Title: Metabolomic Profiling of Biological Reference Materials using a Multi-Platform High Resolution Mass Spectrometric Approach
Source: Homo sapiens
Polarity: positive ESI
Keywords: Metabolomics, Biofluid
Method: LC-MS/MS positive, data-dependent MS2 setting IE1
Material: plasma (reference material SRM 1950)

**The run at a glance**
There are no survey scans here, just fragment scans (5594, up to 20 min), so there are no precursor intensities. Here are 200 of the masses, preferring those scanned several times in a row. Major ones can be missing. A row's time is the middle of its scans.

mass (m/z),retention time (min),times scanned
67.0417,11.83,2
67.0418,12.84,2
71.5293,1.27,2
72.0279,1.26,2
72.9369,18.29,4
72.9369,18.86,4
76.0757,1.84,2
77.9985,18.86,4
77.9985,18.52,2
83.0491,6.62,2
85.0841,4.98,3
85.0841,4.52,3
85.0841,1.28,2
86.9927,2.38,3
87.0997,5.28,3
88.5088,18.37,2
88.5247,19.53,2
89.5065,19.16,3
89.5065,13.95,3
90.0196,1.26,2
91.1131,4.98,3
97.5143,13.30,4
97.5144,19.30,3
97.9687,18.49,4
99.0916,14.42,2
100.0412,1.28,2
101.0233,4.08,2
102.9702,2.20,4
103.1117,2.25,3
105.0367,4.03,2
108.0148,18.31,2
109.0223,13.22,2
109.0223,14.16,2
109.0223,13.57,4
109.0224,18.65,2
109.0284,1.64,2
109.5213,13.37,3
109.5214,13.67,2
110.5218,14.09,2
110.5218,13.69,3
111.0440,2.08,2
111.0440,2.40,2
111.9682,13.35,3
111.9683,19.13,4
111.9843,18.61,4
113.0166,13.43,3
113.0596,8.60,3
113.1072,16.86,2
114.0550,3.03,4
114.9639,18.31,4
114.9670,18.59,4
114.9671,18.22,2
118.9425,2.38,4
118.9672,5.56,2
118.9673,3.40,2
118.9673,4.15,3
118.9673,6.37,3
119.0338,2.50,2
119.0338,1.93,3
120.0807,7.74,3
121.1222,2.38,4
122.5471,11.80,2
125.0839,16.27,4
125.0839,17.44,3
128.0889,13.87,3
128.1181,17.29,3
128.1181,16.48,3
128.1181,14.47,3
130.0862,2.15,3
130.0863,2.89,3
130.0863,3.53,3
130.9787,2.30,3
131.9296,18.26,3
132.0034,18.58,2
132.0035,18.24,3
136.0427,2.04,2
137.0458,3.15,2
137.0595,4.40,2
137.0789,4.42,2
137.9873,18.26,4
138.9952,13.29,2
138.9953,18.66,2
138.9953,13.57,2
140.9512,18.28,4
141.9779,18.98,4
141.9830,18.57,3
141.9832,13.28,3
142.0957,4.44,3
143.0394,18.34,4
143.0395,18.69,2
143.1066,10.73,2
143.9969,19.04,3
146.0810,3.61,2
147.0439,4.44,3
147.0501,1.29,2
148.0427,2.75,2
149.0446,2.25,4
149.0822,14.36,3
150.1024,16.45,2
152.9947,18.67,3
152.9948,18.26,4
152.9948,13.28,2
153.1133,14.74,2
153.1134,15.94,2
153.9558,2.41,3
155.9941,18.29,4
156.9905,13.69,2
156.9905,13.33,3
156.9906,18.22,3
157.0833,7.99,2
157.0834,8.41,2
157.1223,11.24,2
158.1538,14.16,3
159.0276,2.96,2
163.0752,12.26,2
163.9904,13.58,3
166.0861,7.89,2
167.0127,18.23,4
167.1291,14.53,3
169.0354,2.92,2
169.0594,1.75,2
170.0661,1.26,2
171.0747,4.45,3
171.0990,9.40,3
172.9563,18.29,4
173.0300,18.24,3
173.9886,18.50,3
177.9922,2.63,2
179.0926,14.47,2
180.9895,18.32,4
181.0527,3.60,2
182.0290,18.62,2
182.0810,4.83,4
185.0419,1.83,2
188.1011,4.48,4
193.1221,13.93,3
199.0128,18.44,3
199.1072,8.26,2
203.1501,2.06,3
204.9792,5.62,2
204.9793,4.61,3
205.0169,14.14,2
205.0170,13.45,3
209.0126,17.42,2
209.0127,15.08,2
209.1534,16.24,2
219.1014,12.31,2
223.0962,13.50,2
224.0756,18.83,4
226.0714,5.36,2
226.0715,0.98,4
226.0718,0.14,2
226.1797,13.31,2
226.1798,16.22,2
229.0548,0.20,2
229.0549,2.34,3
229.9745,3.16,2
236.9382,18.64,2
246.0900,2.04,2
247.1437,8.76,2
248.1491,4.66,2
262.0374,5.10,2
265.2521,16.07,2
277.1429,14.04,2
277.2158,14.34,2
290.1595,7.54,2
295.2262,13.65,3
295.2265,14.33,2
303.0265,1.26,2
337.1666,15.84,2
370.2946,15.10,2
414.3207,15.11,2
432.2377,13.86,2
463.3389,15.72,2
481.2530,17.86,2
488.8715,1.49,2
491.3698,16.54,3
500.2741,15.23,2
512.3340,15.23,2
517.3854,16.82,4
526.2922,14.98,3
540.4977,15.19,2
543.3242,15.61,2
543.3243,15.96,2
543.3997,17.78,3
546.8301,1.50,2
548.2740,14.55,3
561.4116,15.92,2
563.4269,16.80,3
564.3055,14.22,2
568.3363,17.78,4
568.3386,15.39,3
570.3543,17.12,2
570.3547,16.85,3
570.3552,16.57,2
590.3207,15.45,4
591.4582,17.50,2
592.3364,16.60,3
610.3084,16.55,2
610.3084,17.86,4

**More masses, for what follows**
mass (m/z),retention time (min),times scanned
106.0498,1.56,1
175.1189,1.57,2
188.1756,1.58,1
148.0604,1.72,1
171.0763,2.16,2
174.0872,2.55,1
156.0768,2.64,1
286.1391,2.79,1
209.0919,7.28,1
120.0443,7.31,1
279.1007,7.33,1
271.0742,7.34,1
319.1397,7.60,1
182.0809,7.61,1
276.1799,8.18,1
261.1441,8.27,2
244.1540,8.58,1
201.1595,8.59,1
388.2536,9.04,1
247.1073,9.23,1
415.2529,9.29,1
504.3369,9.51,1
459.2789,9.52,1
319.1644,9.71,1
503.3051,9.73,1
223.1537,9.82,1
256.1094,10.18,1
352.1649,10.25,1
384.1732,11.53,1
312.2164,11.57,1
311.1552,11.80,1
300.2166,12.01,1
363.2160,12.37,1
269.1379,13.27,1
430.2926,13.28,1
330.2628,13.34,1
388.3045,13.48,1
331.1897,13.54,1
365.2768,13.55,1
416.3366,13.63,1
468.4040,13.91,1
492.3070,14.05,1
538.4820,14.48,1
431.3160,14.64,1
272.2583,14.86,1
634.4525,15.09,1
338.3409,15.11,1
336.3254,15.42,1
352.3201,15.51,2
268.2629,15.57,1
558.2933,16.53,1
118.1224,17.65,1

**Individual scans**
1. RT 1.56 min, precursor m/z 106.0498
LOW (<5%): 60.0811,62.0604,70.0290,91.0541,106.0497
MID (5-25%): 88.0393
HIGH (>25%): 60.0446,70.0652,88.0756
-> Likely SERINE, NC(CO)C(=O)O (C3H7NO3, [M+H]+).

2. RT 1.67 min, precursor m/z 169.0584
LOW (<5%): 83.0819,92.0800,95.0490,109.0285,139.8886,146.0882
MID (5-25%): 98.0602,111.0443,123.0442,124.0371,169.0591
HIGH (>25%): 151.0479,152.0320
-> Glutamine, NC(=O)CCC(N)C(=O)O; C5H10N2O3, [M+Na]+. No standard was run. Estimated probability 0.92. Likely class: Carboxylic acids and derivatives.
Candidates for C5H10N2O3 [M+Na]+, with the chance of each: 0.92 Glutamine, NC(=O)CCC(N)C(=O)O; 0.08 none of these
Peak assignments: 98.0602: C5H8NO+ loss of H2NNaO2; 124.0371: C4H7NNaO2+ loss of CH3NO; 151.0479: C5H8N2NaO2+ loss of H2O; 152.0320: C5H7NNaO3+ loss of NH3; 169.0591: C5H10N2NaO3+ precursor

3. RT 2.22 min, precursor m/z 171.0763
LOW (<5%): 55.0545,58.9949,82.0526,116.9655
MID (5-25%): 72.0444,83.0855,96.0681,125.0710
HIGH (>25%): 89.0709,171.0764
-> [M+H]+ of C7H10N2O3; best candidate, uncertain: 1-methyl-5-imidazolelactic acid, Cn1cncc1CC(O)C(=O)O. Estimated probability 0.51.
Candidates for C7H10N2O3 [M+H]+, with the chance of each: 0.51 1-methyl-5-imidazolelactic acid, Cn1cncc1CC(O)C(=O)O; 0.49 none of these
Peak assignments: 72.0444: C3H6NO+ loss of C4H5NO2; 83.0855: C6H11+ loss of CN2O3; 89.0709: C3H9N2O+ loss of C4H2O2; 125.0710: C6H9N2O+ loss of CH2O2; 171.0764: C7H11N2O3+ precursor

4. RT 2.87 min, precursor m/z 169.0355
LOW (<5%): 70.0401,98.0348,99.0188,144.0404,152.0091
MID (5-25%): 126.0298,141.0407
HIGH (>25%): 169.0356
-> C5H4N4O3, seen as [M+H]+. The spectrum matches Uric acid, c1(=O)[nH]c(=O)[nH]c2[nH]c(=O)[nH]c12 (MSI level 2). Compound class: Organoheterocyclic compounds > Imidazopyrimidines.
Peak assignments: 98.0348: C3H4N3O+ loss of C2HNO2; 99.0188: C3H3N2O2+ loss of C2H2N2O; 126.0298: C4H4N3O2+ loss of HNCO; 141.0407: C4H5N4O2+ loss of CO; 169.0356: C5H5N4O3+ precursor

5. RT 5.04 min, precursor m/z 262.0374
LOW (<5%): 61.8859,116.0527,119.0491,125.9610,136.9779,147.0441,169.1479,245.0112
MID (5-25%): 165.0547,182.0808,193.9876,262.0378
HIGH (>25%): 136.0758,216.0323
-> Likely tyrosine O-sulfate, NC(Cc1ccc(OS(=O)(=O)O)cc1)C(=O)O (C9H11NO6S, [M+H]+). Estimated probability 0.75.
Candidates for C9H11NO6S [M+H]+, with the chance of each: 0.75 tyrosine O-sulfate, NC(Cc1ccc(OS(=O)(=O)O)cc1)C(=O)O; 0.25 none of these
Peak assignments: 136.0758: C8H10NO+ tyrosine immonium; 165.0547: C9H9O3+ loss of H3NO3S; 182.0808: C9H12NO3+ loss of SO3; 216.0323: C8H10NO4S+ loss of CH2O2; 245.0112: C9H9O6S+ loss of NH3; 262.0378: C9H12NO6S+ precursor

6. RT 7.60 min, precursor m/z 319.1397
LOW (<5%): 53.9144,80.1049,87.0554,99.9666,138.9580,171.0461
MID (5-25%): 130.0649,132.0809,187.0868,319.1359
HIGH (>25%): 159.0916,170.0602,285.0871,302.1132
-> Likely Trp-Asn, NC(=O)CC(NC(=O)C(N)Cc1c[nH]c2ccccc12)C(=O)O or a close isomer (C15H18N4O4, [M+H]+). Estimated probability 0.78.
Peak assignments: 87.0554: C3H7N2O+; 130.0649: C9H8N+ loss of C6H11N3O4; 132.0809: C9H10N+ loss of C6H9N3O4; 159.0916: C10H11N2+ loss of C5H8N2O4; 170.0602: C11H8NO+ loss of C4H11N3O3; 187.0868: C11H11N2O+ loss of C4H8N2O3; 302.1132: C15H16N3O4+ loss of NH3

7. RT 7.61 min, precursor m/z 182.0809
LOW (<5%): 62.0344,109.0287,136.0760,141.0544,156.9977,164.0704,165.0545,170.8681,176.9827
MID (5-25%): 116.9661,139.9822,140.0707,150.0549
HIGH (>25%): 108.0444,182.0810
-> [M+H]+ of C9H11NO3; best candidate, uncertain: N-(4-hydroxy-3-methoxyphenyl)acetamide, COc1cc(NC(C)=O)ccc1O. Estimated probability 0.52.
Candidates for C9H11NO3 [M+H]+, with the chance of each: 0.52 N-(4-hydroxy-3-methoxyphenyl)acetamide, COc1cc(NC(C)=O)ccc1O; 0.09 N-(3-hydroxy-4-methoxyphenyl)acetamide, COc1ccc(NC(C)=O)cc1O; 0.39 none of these
Peak assignments: 108.0444: C6H6NO+ loss of C3H6O2; 140.0707: C7H10NO2+ loss of C2H2O; 150.0549: C8H8NO2+ loss of CH4O; 182.0810: C9H12NO3+ precursor

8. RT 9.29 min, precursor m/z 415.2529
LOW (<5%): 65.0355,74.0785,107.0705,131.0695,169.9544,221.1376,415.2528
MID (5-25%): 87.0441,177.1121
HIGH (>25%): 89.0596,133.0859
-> Formula C18H38O10, ion [M+H]+. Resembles Nonaethylene glycol (OCCOCCOCCOCCOCCOCCOCCOCCOCCO) but not peak for peak; possibly an isomer.
Peak assignments: 87.0441: C4H7O2+; 89.0596: C4H9O2+; 107.0705: C4H11O3+; 131.0695: C6H11O3+; 133.0859: C6H13O3+; 177.1121: C8H17O4+; 221.1376: C10H21O5+ loss of C8H18O5; 415.2528: C18H39O10+ precursor

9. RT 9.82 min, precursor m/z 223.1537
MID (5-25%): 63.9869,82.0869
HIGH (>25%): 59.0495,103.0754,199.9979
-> Likely Tetraglyme, COCCOCCOCCOCCOC (C10H22O5, [M+H]+). Estimated probability 0.83. Likely class: Organooxygen compounds.
Candidates for C10H22O5 [M+H]+, with the chance of each: 0.83 Tetraglyme, COCCOCCOCCOCCOC; 0.17 none of these
Peak assignments: 59.0495: C3H7O+ loss of C7H16O4; 103.0754: C5H11O2+ loss of C5H12O3

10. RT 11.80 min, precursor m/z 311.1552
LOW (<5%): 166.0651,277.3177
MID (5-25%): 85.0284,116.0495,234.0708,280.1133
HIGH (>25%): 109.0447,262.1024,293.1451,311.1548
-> N-desmethyl-citalopram, CNCCCC1(c2ccc(F)cc2)OCc2cc(C#N)ccc21; C19H19FN2O, [M+H]+. No standard was run. Estimated probability 0.95. Likely class: Benzene and substituted derivatives.
Candidates for C19H19FN2O [M+H]+, with the chance of each: 0.95 N-desmethyl-citalopram, CNCCCC1(c2ccc(F)cc2)OCc2cc(C#N)ccc21; 0.05 none of these
Peak assignments: 109.0447: C7H6F+ fluorobenzyl; 116.0495: C8H6N+ loss of C11H14FNO; 166.0651: C12H8N+ loss of C7H12FNO; 234.0708: C16H9FN+; 262.1024: C18H13FN+; 280.1133: C18H15FNO+ loss of CH5N; 293.1451: C19H18FN2+ loss of H2O; 311.1548: C19H20FN2O+ precursor

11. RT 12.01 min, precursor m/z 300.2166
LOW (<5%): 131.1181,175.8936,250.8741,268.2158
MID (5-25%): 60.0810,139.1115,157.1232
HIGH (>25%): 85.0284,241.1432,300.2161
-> Fragments are those of a acylcarnitine. Mass fits CAR 9:1, C16H29NO4, as [M+H]+.
Peak assignments: 60.0810: C3H10N+; 85.0284: C4H5O2+; 139.1115: C9H15O+ loss of C7H15NO3; 241.1432: C13H21O4+ loss of C3H9N; 300.2161: C16H30NO4+ precursor

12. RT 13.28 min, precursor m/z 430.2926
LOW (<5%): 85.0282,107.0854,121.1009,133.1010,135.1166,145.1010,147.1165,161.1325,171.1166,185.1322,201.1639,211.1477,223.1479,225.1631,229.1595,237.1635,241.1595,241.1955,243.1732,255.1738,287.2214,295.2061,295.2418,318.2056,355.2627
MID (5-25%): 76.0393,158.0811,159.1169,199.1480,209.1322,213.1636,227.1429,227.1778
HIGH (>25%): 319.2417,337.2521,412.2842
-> [M+H-2H2O]+, C26H43NO6, CC(CCC(=O)NCC(=O)O)C1CCC2C3C(O)CC4CC(O)CCC4(C)C3CC(O)C12C, glycocholic acid [level 2]. Belongs to Steroids and steroid derivatives.
Peak assignments: 76.0393: C2H6NO2+; 107.0854: C8H11+; 121.1009: C9H13+; 133.1010: C10H13+; 135.1166: C10H15+; 145.1010: C11H13+; 147.1165: C11H15+; 158.0811: C7H12NO3+; 159.1169: C12H15+; 161.1325: C12H17+; 171.1166: C13H15+; 185.1322: C14H17+; 199.1480: C15H19+; 201.1639: C15H21+; 209.1322: C16H17+; 211.1477: C16H19+; 213.1636: C16H21+; 223.1479: C17H19+; 225.1631: C17H21+; 227.1429: C16H19O+; 229.1595: C16H21O+; 237.1635: C18H21+ loss of C8H19NO4; 241.1595: C17H21O+ loss of C9H19NO3; 241.1955: C18H25+ loss of C8H15NO4; 243.1732: C17H23O+ loss of C9H17NO3; 295.2418: C22H31+ loss of C4H9NO4; 319.2417: C24H31+; 337.2521: C24H33O+ loss of C2H7NO3; 412.2842: C26H38NO3+ loss of H2O

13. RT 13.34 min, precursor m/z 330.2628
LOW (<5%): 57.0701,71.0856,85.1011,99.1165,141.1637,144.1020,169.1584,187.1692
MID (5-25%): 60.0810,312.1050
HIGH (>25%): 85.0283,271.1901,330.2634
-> Fragments are those of a acylcarnitine. Mass fits CAR 11:0, C18H35NO4, as [M+H]+.
Peak assignments: 60.0810: C3H10N+; 71.0856: C5H11+; 85.0283: C4H5O2+; 85.1011: C6H13+; 271.1901: C15H27O4+ loss of C3H9N; 330.2634: C18H36NO4+ precursor

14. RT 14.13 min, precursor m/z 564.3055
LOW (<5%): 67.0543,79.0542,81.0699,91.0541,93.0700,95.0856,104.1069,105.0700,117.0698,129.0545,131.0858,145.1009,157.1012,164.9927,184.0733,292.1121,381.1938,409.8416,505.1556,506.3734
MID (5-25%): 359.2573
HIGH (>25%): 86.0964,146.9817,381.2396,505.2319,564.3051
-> Likely the lipid LPC 20:5 (C28H48NO7P, [M+Na]+). Estimated probability 0.80.
Peak assignments: 86.0964: C5H12N+; 146.9817: C2H5NaO4P+; 359.2573: C23H35O3+; 505.2319: C25H39NaO7P+ loss of C3H9N; 564.3051: C28H48NNaO7P+ precursor

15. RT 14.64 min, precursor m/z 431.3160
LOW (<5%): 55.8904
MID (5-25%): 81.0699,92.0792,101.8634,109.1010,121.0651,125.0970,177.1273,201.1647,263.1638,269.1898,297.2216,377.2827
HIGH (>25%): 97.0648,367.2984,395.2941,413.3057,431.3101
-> Level 3: C27H42O4 | [M+H]+ | C1CC2C3C(O)CC4=CC(=O)CCC4(C)C3CCC2(C)C1C(C)CCCC(C)C(=O)O or isomer.
Peak assignments: 81.0699: C6H9+; 97.0648: C6H9O+; 109.1010: C8H13+; 177.1273: C12H17O+; 269.1898: C19H25O+ loss of C8H18O3; 297.2216: C21H29O+ loss of C6H14O3; 367.2984: C26H39O+ loss of CH2O2 + H2O; 377.2827: C27H37O+ loss of 3 H2O; 395.2941: C27H39O2+ loss of 2 H2O; 413.3057: C27H41O3+ loss of H2O

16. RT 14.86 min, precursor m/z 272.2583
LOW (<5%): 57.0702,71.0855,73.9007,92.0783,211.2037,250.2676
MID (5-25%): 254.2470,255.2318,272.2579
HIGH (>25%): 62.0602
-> [M+H]+ of NAE 14:0, C16H33NO2 (rule-based lipid annotation).
Peak assignments: 62.0602: C2H8NO+; 254.2470: C16H32NO+ loss of H2O; 255.2318: C16H31O2+ loss of NH3; 272.2579: C16H34NO2+ precursor

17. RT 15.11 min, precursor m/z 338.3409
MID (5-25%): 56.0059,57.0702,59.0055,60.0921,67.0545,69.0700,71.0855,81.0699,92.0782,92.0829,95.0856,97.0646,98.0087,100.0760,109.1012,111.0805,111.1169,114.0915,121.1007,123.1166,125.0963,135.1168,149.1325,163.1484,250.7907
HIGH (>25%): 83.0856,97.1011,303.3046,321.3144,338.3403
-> Lipid FA 22:1 amide (C22H43NO, [M+H]+); chains and positions are not fixed. Estimated probability 0.96.
Peak assignments: 57.0702: C4H9+; 67.0545: C5H7+; 69.0700: C5H9+; 71.0855: C5H11+; 81.0699: C6H9+; 83.0856: C6H11+; 95.0856: C7H11+; 97.0646: C6H9O+; 97.1011: C7H13+; 100.0760: C5H10NO+; 109.1012: C8H13+; 111.0805: C7H11O+; 111.1169: C8H15+; 114.0915: C6H12NO+; 121.1007: C9H13+; 123.1166: C9H15+; 125.0963: C8H13O+; 135.1168: C10H15+; 149.1325: C11H17+; 163.1484: C12H19+; 303.3046: C22H39+ loss of H2O + NH3; 321.3144: C22H41O+ loss of NH3; 338.3403: C22H44NO+ precursor

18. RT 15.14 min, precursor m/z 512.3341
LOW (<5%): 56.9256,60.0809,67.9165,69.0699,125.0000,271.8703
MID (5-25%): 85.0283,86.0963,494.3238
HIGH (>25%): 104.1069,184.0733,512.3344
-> A weak lead: LPC 16:0;O, C24H50NO8P, [M+H]+. Estimated probability 0.98.
Peak assignments: 85.0283: C4H5O2+; 86.0963: C5H12N+; 104.1069: C5H14NO+; 184.0733: C5H15NO4P+; 494.3238: C24H49NO7P+ loss of H2O; 512.3344: C24H51NO8P+ precursor

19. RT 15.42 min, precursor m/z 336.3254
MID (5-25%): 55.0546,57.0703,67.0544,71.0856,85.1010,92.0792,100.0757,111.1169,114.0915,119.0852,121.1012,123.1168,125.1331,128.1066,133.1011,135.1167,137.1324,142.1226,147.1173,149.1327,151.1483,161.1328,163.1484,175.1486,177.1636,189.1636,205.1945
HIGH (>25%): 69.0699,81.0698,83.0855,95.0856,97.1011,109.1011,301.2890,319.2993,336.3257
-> A weak lead: FA 22:2 amide, C22H41NO, [M+H]+. Estimated probability 0.77.
Peak assignments: 55.0546: C4H7+; 57.0703: C4H9+; 67.0544: C5H7+; 69.0699: C5H9+; 71.0856: C5H11+; 81.0698: C6H9+; 83.0855: C6H11+; 85.1010: C6H13+; 95.0856: C7H11+; 97.1011: C7H13+; 100.0757: C5H10NO+; 109.1011: C8H13+; 111.1169: C8H15+; 114.0915: C6H12NO+; 119.0852: C9H11+; 121.1012: C9H13+; 123.1168: C9H15+; 125.1331: C9H17+; 128.1066: C7H14NO+; 133.1011: C10H13+; 135.1167: C10H15+; 137.1324: C10H17+ loss of C12H25NO; 142.1226: C8H16NO+ loss of C14H26; 147.1173: C11H15+; 149.1327: C11H17+ loss of C11H25NO; 151.1483: C11H19+ loss of C11H23NO; 161.1328: C12H17+; 163.1484: C12H19+ loss of C10H23NO; 175.1486: C13H19+; 177.1636: C13H21+ loss of C9H21NO; 205.1945: C15H25+ loss of C7H17NO; 301.2890: C22H37+ loss of H2O + NH3; 319.2993: C22H39O+ loss of NH3; 336.3257: C22H42NO+ precursor

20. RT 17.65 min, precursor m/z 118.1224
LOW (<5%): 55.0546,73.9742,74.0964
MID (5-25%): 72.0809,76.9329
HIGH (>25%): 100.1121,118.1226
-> N,N-Diethylethanolamine, CCN(CC)CCO or a close isomer (C6H15NO, [M+H]+). Estimated probability 0.91. Likely class: Organonitrogen compounds.
Candidates for C6H15NO [M+H]+, with the chance of each: 0.43 N,N-Diethylethanolamine, CCN(CC)CCO; 0.57 none of these
Peak assignments: 55.0546: C4H7+; 72.0809: C4H10N+ loss of C2H6O; 74.0964: C4H12N+ loss of C2H4O; 100.1121: C6H14N+ loss of H2O; 118.1226: C6H16NO+ precursor

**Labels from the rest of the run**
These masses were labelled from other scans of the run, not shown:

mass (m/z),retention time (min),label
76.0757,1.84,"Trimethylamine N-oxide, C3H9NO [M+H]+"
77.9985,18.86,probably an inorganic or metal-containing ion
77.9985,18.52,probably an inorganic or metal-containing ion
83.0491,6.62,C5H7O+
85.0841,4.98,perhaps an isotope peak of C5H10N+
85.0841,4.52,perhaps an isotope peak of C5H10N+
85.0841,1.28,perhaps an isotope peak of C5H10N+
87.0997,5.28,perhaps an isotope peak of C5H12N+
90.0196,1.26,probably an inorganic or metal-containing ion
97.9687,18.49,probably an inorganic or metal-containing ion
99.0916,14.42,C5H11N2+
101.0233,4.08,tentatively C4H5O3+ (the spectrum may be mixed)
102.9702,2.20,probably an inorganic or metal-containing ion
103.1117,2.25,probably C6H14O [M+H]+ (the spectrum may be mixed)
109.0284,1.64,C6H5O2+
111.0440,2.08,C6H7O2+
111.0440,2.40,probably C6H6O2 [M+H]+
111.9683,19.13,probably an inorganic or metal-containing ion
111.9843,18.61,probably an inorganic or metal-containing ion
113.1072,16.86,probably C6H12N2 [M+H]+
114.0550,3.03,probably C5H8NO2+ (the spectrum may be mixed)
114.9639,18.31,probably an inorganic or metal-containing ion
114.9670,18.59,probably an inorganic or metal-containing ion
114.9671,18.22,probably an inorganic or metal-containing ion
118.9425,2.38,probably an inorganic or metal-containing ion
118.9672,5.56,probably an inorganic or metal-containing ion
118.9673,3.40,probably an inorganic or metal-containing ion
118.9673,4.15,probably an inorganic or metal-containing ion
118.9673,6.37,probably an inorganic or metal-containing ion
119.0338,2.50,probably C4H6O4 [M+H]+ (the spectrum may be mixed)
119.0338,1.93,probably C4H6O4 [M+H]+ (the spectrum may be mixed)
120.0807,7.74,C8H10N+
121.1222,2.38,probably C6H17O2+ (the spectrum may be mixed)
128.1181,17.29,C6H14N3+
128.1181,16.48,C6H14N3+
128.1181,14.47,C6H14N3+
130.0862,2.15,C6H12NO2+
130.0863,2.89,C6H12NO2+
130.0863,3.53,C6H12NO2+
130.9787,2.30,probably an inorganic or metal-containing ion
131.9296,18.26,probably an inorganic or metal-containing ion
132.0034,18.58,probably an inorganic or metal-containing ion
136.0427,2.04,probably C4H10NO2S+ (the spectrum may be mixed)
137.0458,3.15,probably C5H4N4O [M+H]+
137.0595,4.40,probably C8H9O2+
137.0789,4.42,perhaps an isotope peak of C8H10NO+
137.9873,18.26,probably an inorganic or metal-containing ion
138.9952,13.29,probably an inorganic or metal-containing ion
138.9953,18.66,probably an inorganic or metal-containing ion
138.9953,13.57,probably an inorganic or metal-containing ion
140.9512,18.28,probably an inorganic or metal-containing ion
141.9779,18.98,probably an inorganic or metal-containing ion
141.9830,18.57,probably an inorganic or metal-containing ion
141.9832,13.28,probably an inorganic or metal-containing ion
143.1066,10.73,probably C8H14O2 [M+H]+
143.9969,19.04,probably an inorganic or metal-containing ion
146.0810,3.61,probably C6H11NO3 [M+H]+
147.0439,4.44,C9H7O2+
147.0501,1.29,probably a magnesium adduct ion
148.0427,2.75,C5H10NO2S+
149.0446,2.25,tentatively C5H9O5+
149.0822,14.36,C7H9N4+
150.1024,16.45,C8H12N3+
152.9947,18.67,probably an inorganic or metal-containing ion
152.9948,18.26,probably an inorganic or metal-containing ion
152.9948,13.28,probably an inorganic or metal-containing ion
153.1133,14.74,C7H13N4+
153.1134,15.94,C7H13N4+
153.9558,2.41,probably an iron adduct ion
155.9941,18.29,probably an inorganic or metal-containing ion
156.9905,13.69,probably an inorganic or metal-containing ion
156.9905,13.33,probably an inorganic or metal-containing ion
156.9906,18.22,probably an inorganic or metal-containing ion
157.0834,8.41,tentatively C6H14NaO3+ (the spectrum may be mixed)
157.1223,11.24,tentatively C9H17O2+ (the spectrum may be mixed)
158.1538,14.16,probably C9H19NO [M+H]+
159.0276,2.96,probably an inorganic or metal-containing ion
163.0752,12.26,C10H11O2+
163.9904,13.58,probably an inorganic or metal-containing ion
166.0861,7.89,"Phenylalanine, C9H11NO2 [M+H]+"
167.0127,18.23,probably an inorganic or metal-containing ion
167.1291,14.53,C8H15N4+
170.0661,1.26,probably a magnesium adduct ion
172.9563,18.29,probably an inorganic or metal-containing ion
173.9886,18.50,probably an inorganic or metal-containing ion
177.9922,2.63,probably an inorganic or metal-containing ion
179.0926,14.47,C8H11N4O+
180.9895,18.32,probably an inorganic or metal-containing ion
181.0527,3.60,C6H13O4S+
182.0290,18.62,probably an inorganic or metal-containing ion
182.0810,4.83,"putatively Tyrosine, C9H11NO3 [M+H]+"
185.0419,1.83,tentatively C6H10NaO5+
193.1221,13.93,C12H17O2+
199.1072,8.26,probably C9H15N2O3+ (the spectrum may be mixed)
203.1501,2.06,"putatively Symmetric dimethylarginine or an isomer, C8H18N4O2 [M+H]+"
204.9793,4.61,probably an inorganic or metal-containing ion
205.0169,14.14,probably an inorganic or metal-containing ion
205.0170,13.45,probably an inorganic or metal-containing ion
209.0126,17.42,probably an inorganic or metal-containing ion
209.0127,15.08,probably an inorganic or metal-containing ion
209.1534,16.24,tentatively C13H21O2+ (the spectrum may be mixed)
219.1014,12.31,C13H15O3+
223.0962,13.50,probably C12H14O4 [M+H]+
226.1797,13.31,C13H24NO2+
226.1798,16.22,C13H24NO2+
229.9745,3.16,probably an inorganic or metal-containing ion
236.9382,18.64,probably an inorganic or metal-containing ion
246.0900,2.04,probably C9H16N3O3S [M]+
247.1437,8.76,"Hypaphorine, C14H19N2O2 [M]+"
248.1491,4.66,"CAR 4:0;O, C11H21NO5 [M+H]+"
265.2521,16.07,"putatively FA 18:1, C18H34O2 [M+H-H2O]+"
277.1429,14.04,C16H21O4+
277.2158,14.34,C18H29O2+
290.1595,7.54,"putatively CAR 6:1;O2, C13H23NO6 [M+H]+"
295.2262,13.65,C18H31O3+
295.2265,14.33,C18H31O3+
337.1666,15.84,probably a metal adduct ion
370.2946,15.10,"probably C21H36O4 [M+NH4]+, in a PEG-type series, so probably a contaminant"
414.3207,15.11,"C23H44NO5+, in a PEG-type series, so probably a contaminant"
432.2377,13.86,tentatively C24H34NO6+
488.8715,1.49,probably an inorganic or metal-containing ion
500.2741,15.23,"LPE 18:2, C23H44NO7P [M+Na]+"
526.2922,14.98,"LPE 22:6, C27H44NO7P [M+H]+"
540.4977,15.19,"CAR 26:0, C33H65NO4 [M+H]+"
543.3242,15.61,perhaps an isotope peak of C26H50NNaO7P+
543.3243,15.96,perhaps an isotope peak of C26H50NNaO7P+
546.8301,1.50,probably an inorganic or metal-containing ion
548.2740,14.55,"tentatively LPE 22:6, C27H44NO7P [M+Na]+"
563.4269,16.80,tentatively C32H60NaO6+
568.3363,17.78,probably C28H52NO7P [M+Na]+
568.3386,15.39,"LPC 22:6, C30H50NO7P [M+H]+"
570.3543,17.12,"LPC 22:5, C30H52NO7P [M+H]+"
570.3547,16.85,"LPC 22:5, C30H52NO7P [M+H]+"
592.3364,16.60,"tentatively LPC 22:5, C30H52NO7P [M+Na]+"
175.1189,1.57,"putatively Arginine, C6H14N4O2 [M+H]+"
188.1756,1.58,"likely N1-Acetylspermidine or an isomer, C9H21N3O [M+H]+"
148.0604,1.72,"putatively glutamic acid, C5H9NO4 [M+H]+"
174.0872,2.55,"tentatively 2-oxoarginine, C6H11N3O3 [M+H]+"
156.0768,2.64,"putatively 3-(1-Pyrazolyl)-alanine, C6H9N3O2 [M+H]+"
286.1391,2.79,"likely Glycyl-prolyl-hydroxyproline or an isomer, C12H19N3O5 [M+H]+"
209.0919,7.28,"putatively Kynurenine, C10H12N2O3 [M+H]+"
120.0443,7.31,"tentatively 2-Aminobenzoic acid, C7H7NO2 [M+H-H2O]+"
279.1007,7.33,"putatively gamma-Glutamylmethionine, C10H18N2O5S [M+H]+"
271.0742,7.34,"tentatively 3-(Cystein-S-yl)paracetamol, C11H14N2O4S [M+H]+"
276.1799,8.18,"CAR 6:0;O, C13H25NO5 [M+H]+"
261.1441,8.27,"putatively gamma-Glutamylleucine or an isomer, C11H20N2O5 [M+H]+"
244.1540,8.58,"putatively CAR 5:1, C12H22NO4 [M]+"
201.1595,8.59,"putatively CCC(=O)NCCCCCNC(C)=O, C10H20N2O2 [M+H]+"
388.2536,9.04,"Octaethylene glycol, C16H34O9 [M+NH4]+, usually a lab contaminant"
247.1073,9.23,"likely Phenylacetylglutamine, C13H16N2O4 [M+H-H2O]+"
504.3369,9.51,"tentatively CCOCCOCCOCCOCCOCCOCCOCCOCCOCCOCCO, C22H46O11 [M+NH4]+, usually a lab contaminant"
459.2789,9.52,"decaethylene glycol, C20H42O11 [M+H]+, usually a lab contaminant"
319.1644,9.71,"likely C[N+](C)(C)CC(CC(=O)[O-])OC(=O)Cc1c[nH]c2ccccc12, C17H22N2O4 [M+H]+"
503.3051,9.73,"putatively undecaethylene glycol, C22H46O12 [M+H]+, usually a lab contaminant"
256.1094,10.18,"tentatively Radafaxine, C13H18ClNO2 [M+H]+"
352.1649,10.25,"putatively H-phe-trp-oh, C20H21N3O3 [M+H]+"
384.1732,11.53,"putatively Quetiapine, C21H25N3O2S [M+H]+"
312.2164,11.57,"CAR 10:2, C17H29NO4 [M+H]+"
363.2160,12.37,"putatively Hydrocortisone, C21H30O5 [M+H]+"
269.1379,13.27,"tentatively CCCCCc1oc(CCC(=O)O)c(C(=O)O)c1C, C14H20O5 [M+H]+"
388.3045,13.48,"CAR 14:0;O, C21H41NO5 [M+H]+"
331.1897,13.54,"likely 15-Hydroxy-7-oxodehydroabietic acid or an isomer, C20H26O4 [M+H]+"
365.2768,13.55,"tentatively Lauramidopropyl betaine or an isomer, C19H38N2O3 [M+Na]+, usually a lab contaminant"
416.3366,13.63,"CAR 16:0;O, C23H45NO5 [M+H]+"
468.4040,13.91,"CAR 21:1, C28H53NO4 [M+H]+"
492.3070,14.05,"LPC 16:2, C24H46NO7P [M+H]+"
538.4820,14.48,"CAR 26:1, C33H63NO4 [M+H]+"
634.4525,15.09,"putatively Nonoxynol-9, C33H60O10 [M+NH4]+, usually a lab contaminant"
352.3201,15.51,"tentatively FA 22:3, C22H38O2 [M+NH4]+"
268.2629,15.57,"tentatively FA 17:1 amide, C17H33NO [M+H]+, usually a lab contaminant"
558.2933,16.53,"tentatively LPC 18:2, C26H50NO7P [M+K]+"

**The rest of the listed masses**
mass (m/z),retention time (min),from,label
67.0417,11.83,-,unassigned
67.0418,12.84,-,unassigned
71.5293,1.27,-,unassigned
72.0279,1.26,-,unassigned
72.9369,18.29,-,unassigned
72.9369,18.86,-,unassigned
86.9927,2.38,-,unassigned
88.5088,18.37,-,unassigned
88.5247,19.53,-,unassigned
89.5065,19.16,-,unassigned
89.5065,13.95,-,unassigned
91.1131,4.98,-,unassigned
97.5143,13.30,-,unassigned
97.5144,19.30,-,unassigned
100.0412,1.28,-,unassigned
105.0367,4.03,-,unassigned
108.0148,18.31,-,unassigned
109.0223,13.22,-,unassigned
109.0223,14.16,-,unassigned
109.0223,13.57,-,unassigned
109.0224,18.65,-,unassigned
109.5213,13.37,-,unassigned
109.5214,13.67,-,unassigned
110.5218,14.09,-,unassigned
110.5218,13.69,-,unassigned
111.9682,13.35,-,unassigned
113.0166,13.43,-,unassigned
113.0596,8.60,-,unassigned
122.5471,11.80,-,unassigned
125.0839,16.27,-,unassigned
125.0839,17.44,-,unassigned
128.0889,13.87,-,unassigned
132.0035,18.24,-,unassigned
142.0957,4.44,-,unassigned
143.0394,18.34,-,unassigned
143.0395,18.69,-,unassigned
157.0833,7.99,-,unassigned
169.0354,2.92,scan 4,"putatively Uric acid, C5H4N4O3 [M+H]+"
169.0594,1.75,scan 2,"Glutamine, C5H10N2O3 [M+Na]+"
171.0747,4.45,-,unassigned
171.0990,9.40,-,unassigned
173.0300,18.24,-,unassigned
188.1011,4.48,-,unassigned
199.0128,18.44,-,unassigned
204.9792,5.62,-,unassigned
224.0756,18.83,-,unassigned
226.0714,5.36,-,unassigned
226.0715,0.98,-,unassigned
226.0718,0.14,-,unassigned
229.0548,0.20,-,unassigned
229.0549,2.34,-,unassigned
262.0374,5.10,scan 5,"likely tyrosine O-sulfate, C9H11NO6S [M+H]+"
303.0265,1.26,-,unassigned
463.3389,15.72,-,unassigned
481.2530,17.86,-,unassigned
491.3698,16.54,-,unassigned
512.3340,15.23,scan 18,"tentatively LPC 16:0;O, C24H50NO8P [M+H]+"
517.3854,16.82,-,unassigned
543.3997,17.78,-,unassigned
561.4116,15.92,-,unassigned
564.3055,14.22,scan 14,"likely LPC 20:5, C28H48NO7P [M+Na]+"
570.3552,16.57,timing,probably [M+H]+ of the molecule that gives 592.3364 (tentatively LPC 22:5)
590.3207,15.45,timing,probably [M+Na]+ of the molecule that gives 568.3386 (LPC 22:6)
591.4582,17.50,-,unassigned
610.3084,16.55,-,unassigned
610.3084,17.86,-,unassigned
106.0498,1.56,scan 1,"likely SERINE, C3H7NO3 [M+H]+"
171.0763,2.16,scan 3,"tentatively 1-methyl-5-imidazolelactic acid, C7H10N2O3 [M+H]+"
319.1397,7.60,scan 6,"likely Trp-Asn or an isomer, C15H18N4O4 [M+H]+"
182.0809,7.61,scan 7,"tentatively N-(4-hydroxy-3-methoxyphenyl)acetamide, C9H11NO3 [M+H]+"
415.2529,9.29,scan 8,"tentatively Nonaethylene glycol or an isomer, C18H38O10 [M+H]+, usually a lab contaminant"
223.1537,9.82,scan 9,"likely Tetraglyme, C10H22O5 [M+H]+, usually a lab contaminant"
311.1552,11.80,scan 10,"N-desmethyl-citalopram, C19H19FN2O [M+H]+"
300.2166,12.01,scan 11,"CAR 9:1, C16H29NO4 [M+H]+"
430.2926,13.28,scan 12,"putatively glycocholic acid, C26H43NO6 [M+H-2H2O]+"
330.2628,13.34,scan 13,"CAR 11:0, C18H35NO4 [M+H]+"
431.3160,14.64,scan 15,"tentatively CC(CCCC(C)C1CCC2C3C(O)CC4=CC(=O)CCC4(C)C3CCC12C)C(=O)O or an isomer, C27H42O4 [M+H]+"
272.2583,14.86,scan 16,"NAE 14:0, C16H33NO2 [M+H]+"
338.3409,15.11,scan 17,"FA 22:1 amide, C22H43NO [M+H]+, usually a lab contaminant"
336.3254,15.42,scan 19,"tentatively FA 22:2 amide, C22H41NO [M+H]+, usually a lab contaminant"
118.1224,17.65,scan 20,"N,N-Diethylethanolamine or an isomer, C6H15NO [M+H]+, usually a lab contaminant"

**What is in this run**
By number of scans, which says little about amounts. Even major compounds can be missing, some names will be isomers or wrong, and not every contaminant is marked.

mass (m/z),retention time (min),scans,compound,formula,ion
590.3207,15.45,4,LPC 22:6,C30H50NO7P,probably [M+Na]+
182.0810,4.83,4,putatively Tyrosine,C9H11NO3,[M+H]+
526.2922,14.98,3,LPE 22:6,C27H44NO7P,[M+H]+
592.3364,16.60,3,tentatively LPC 22:5,C30H52NO7P,[M+Na]+
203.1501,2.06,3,putatively Symmetric dimethylarginine or an isomer,C8H18N4O2,[M+H]+
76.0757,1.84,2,Trimethylamine N-oxide,C3H9NO,[M+H]+
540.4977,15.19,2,CAR 26:0,C33H65NO4,[M+H]+
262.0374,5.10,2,likely tyrosine O-sulfate,C9H11NO6S,[M+H]+
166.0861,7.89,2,Phenylalanine,C9H11NO2,[M+H]+
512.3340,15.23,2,tentatively LPC 16:0;O,C24H50NO8P,[M+H]+
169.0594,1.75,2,Glutamine,C5H10N2O3,[M+Na]+
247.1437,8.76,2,Hypaphorine,C14H19N2O2,[M]+
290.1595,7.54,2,putatively CAR 6:1;O2,C13H23NO6,[M+H]+
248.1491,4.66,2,CAR 4:0;O,C11H21NO5,[M+H]+
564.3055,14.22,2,likely LPC 20:5,C28H48NO7P,[M+Na]+
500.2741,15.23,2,LPE 18:2,C23H44NO7P,[M+Na]+
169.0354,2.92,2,putatively Uric acid,C5H4N4O3,[M+H]+
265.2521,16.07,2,putatively FA 18:1,C18H34O2,[M+H-H2O]+
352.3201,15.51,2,tentatively FA 22:3,C22H38O2,[M+NH4]+
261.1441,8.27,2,putatively gamma-Glutamylleucine or an isomer,C11H20N2O5,[M+H]+
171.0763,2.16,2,tentatively 1-methyl-5-imidazolelactic acid,C7H10N2O3,[M+H]+
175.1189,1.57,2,putatively Arginine,C6H14N4O2,[M+H]+
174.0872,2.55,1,tentatively 2-oxoarginine,C6H11N3O3,[M+H]+
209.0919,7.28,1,putatively Kynurenine,C10H12N2O3,[M+H]+
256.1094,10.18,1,tentatively Radafaxine,C13H18ClNO2,[M+H]+
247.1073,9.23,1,likely Phenylacetylglutamine,C13H16N2O4,[M+H-H2O]+
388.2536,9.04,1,"Octaethylene glycol, usually a lab contaminant",C16H34O9,[M+NH4]+
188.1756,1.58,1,likely N1-Acetylspermidine or an isomer,C9H21N3O,[M+H]+
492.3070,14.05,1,LPC 16:2,C24H46NO7P,[M+H]+
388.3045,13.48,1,CAR 14:0;O,C21H41NO5,[M+H]+
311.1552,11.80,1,N-desmethyl-citalopram,C19H19FN2O,[M+H]+
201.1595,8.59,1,putatively CCC(=O)NCCCCCNC(C)=O,C10H20N2O2,[M+H]+
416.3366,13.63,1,CAR 16:0;O,C23H45NO5,[M+H]+
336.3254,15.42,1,"tentatively FA 22:2 amide, usually a lab contaminant",C22H41NO,[M+H]+
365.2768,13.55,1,"tentatively Lauramidopropyl betaine or an isomer, usually a lab contaminant",C19H38N2O3,[M+Na]+
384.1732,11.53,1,putatively Quetiapine,C21H25N3O2S,[M+H]+
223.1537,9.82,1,"likely Tetraglyme, usually a lab contaminant",C10H22O5,[M+H]+
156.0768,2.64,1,putatively 3-(1-Pyrazolyl)-alanine,C6H9N3O2,[M+H]+
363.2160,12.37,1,putatively Hydrocortisone,C21H30O5,[M+H]+
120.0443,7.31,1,tentatively 2-Aminobenzoic acid,C7H7NO2,[M+H-H2O]+
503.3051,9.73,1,"putatively undecaethylene glycol, usually a lab contaminant",C22H46O12,[M+H]+
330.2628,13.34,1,CAR 11:0,C18H35NO4,[M+H]+
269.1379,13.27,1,tentatively CCCCCc1oc(CCC(=O)O)c(C(=O)O)c1C,C14H20O5,[M+H]+
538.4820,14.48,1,CAR 26:1,C33H63NO4,[M+H]+
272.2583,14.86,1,NAE 14:0,C16H33NO2,[M+H]+
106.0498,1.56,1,likely SERINE,C3H7NO3,[M+H]+
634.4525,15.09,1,"putatively Nonoxynol-9, usually a lab contaminant",C33H60O10,[M+NH4]+
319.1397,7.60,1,likely Trp-Asn or an isomer,C15H18N4O4,[M+H]+
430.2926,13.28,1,putatively glycocholic acid,C26H43NO6,[M+H-2H2O]+
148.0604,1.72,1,putatively glutamic acid,C5H9NO4,[M+H]+
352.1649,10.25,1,putatively H-phe-trp-oh,C20H21N3O3,[M+H]+
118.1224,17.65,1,"N,N-Diethylethanolamine or an isomer, usually a lab contaminant",C6H15NO,[M+H]+
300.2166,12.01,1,CAR 9:1,C16H29NO4,[M+H]+
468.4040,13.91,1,CAR 21:1,C28H53NO4,[M+H]+
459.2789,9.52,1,"decaethylene glycol, usually a lab contaminant",C20H42O11,[M+H]+
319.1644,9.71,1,likely C[N+](C)(C)CC(CC(=O)[O-])OC(=O)Cc1c[nH]c2ccccc12,C17H22N2O4,[M+H]+
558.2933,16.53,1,tentatively LPC 18:2,C26H50NO7P,[M+K]+
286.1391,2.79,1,likely Glycyl-prolyl-hydroxyproline or an isomer,C12H19N3O5,[M+H]+
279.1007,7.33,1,putatively gamma-Glutamylmethionine,C10H18N2O5S,[M+H]+
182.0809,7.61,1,tentatively N-(4-hydroxy-3-methoxyphenyl)acetamide,C9H11NO3,[M+H]+
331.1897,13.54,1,likely 15-Hydroxy-7-oxodehydroabietic acid or an isomer,C20H26O4,[M+H]+
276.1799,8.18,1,CAR 6:0;O,C13H25NO5,[M+H]+
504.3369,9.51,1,"tentatively CCOCCOCCOCCOCCOCCOCCOCCOCCOCCOCCO, usually a lab contaminant",C22H46O11,[M+NH4]+
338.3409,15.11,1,"FA 22:1 amide, usually a lab contaminant",C22H43NO,[M+H]+
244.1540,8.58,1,putatively CAR 5:1,C12H22NO4,[M]+
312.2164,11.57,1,CAR 10:2,C17H29NO4,[M+H]+
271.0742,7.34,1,tentatively 3-(Cystein-S-yl)paracetamol,C11H14N2O4S,[M+H]+
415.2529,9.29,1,"tentatively Nonaethylene glycol or an isomer, usually a lab contaminant",C18H38O10,[M+H]+
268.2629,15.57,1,"tentatively FA 17:1 amide, usually a lab contaminant",C17H33NO,[M+H]+
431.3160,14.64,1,tentatively CC(CCCC(C)C1CCC2C3C(O)CC4=CC(=O)CCC4(C)C3CCC12C)C(=O)O or an isomer,C27H42O4,[M+H]+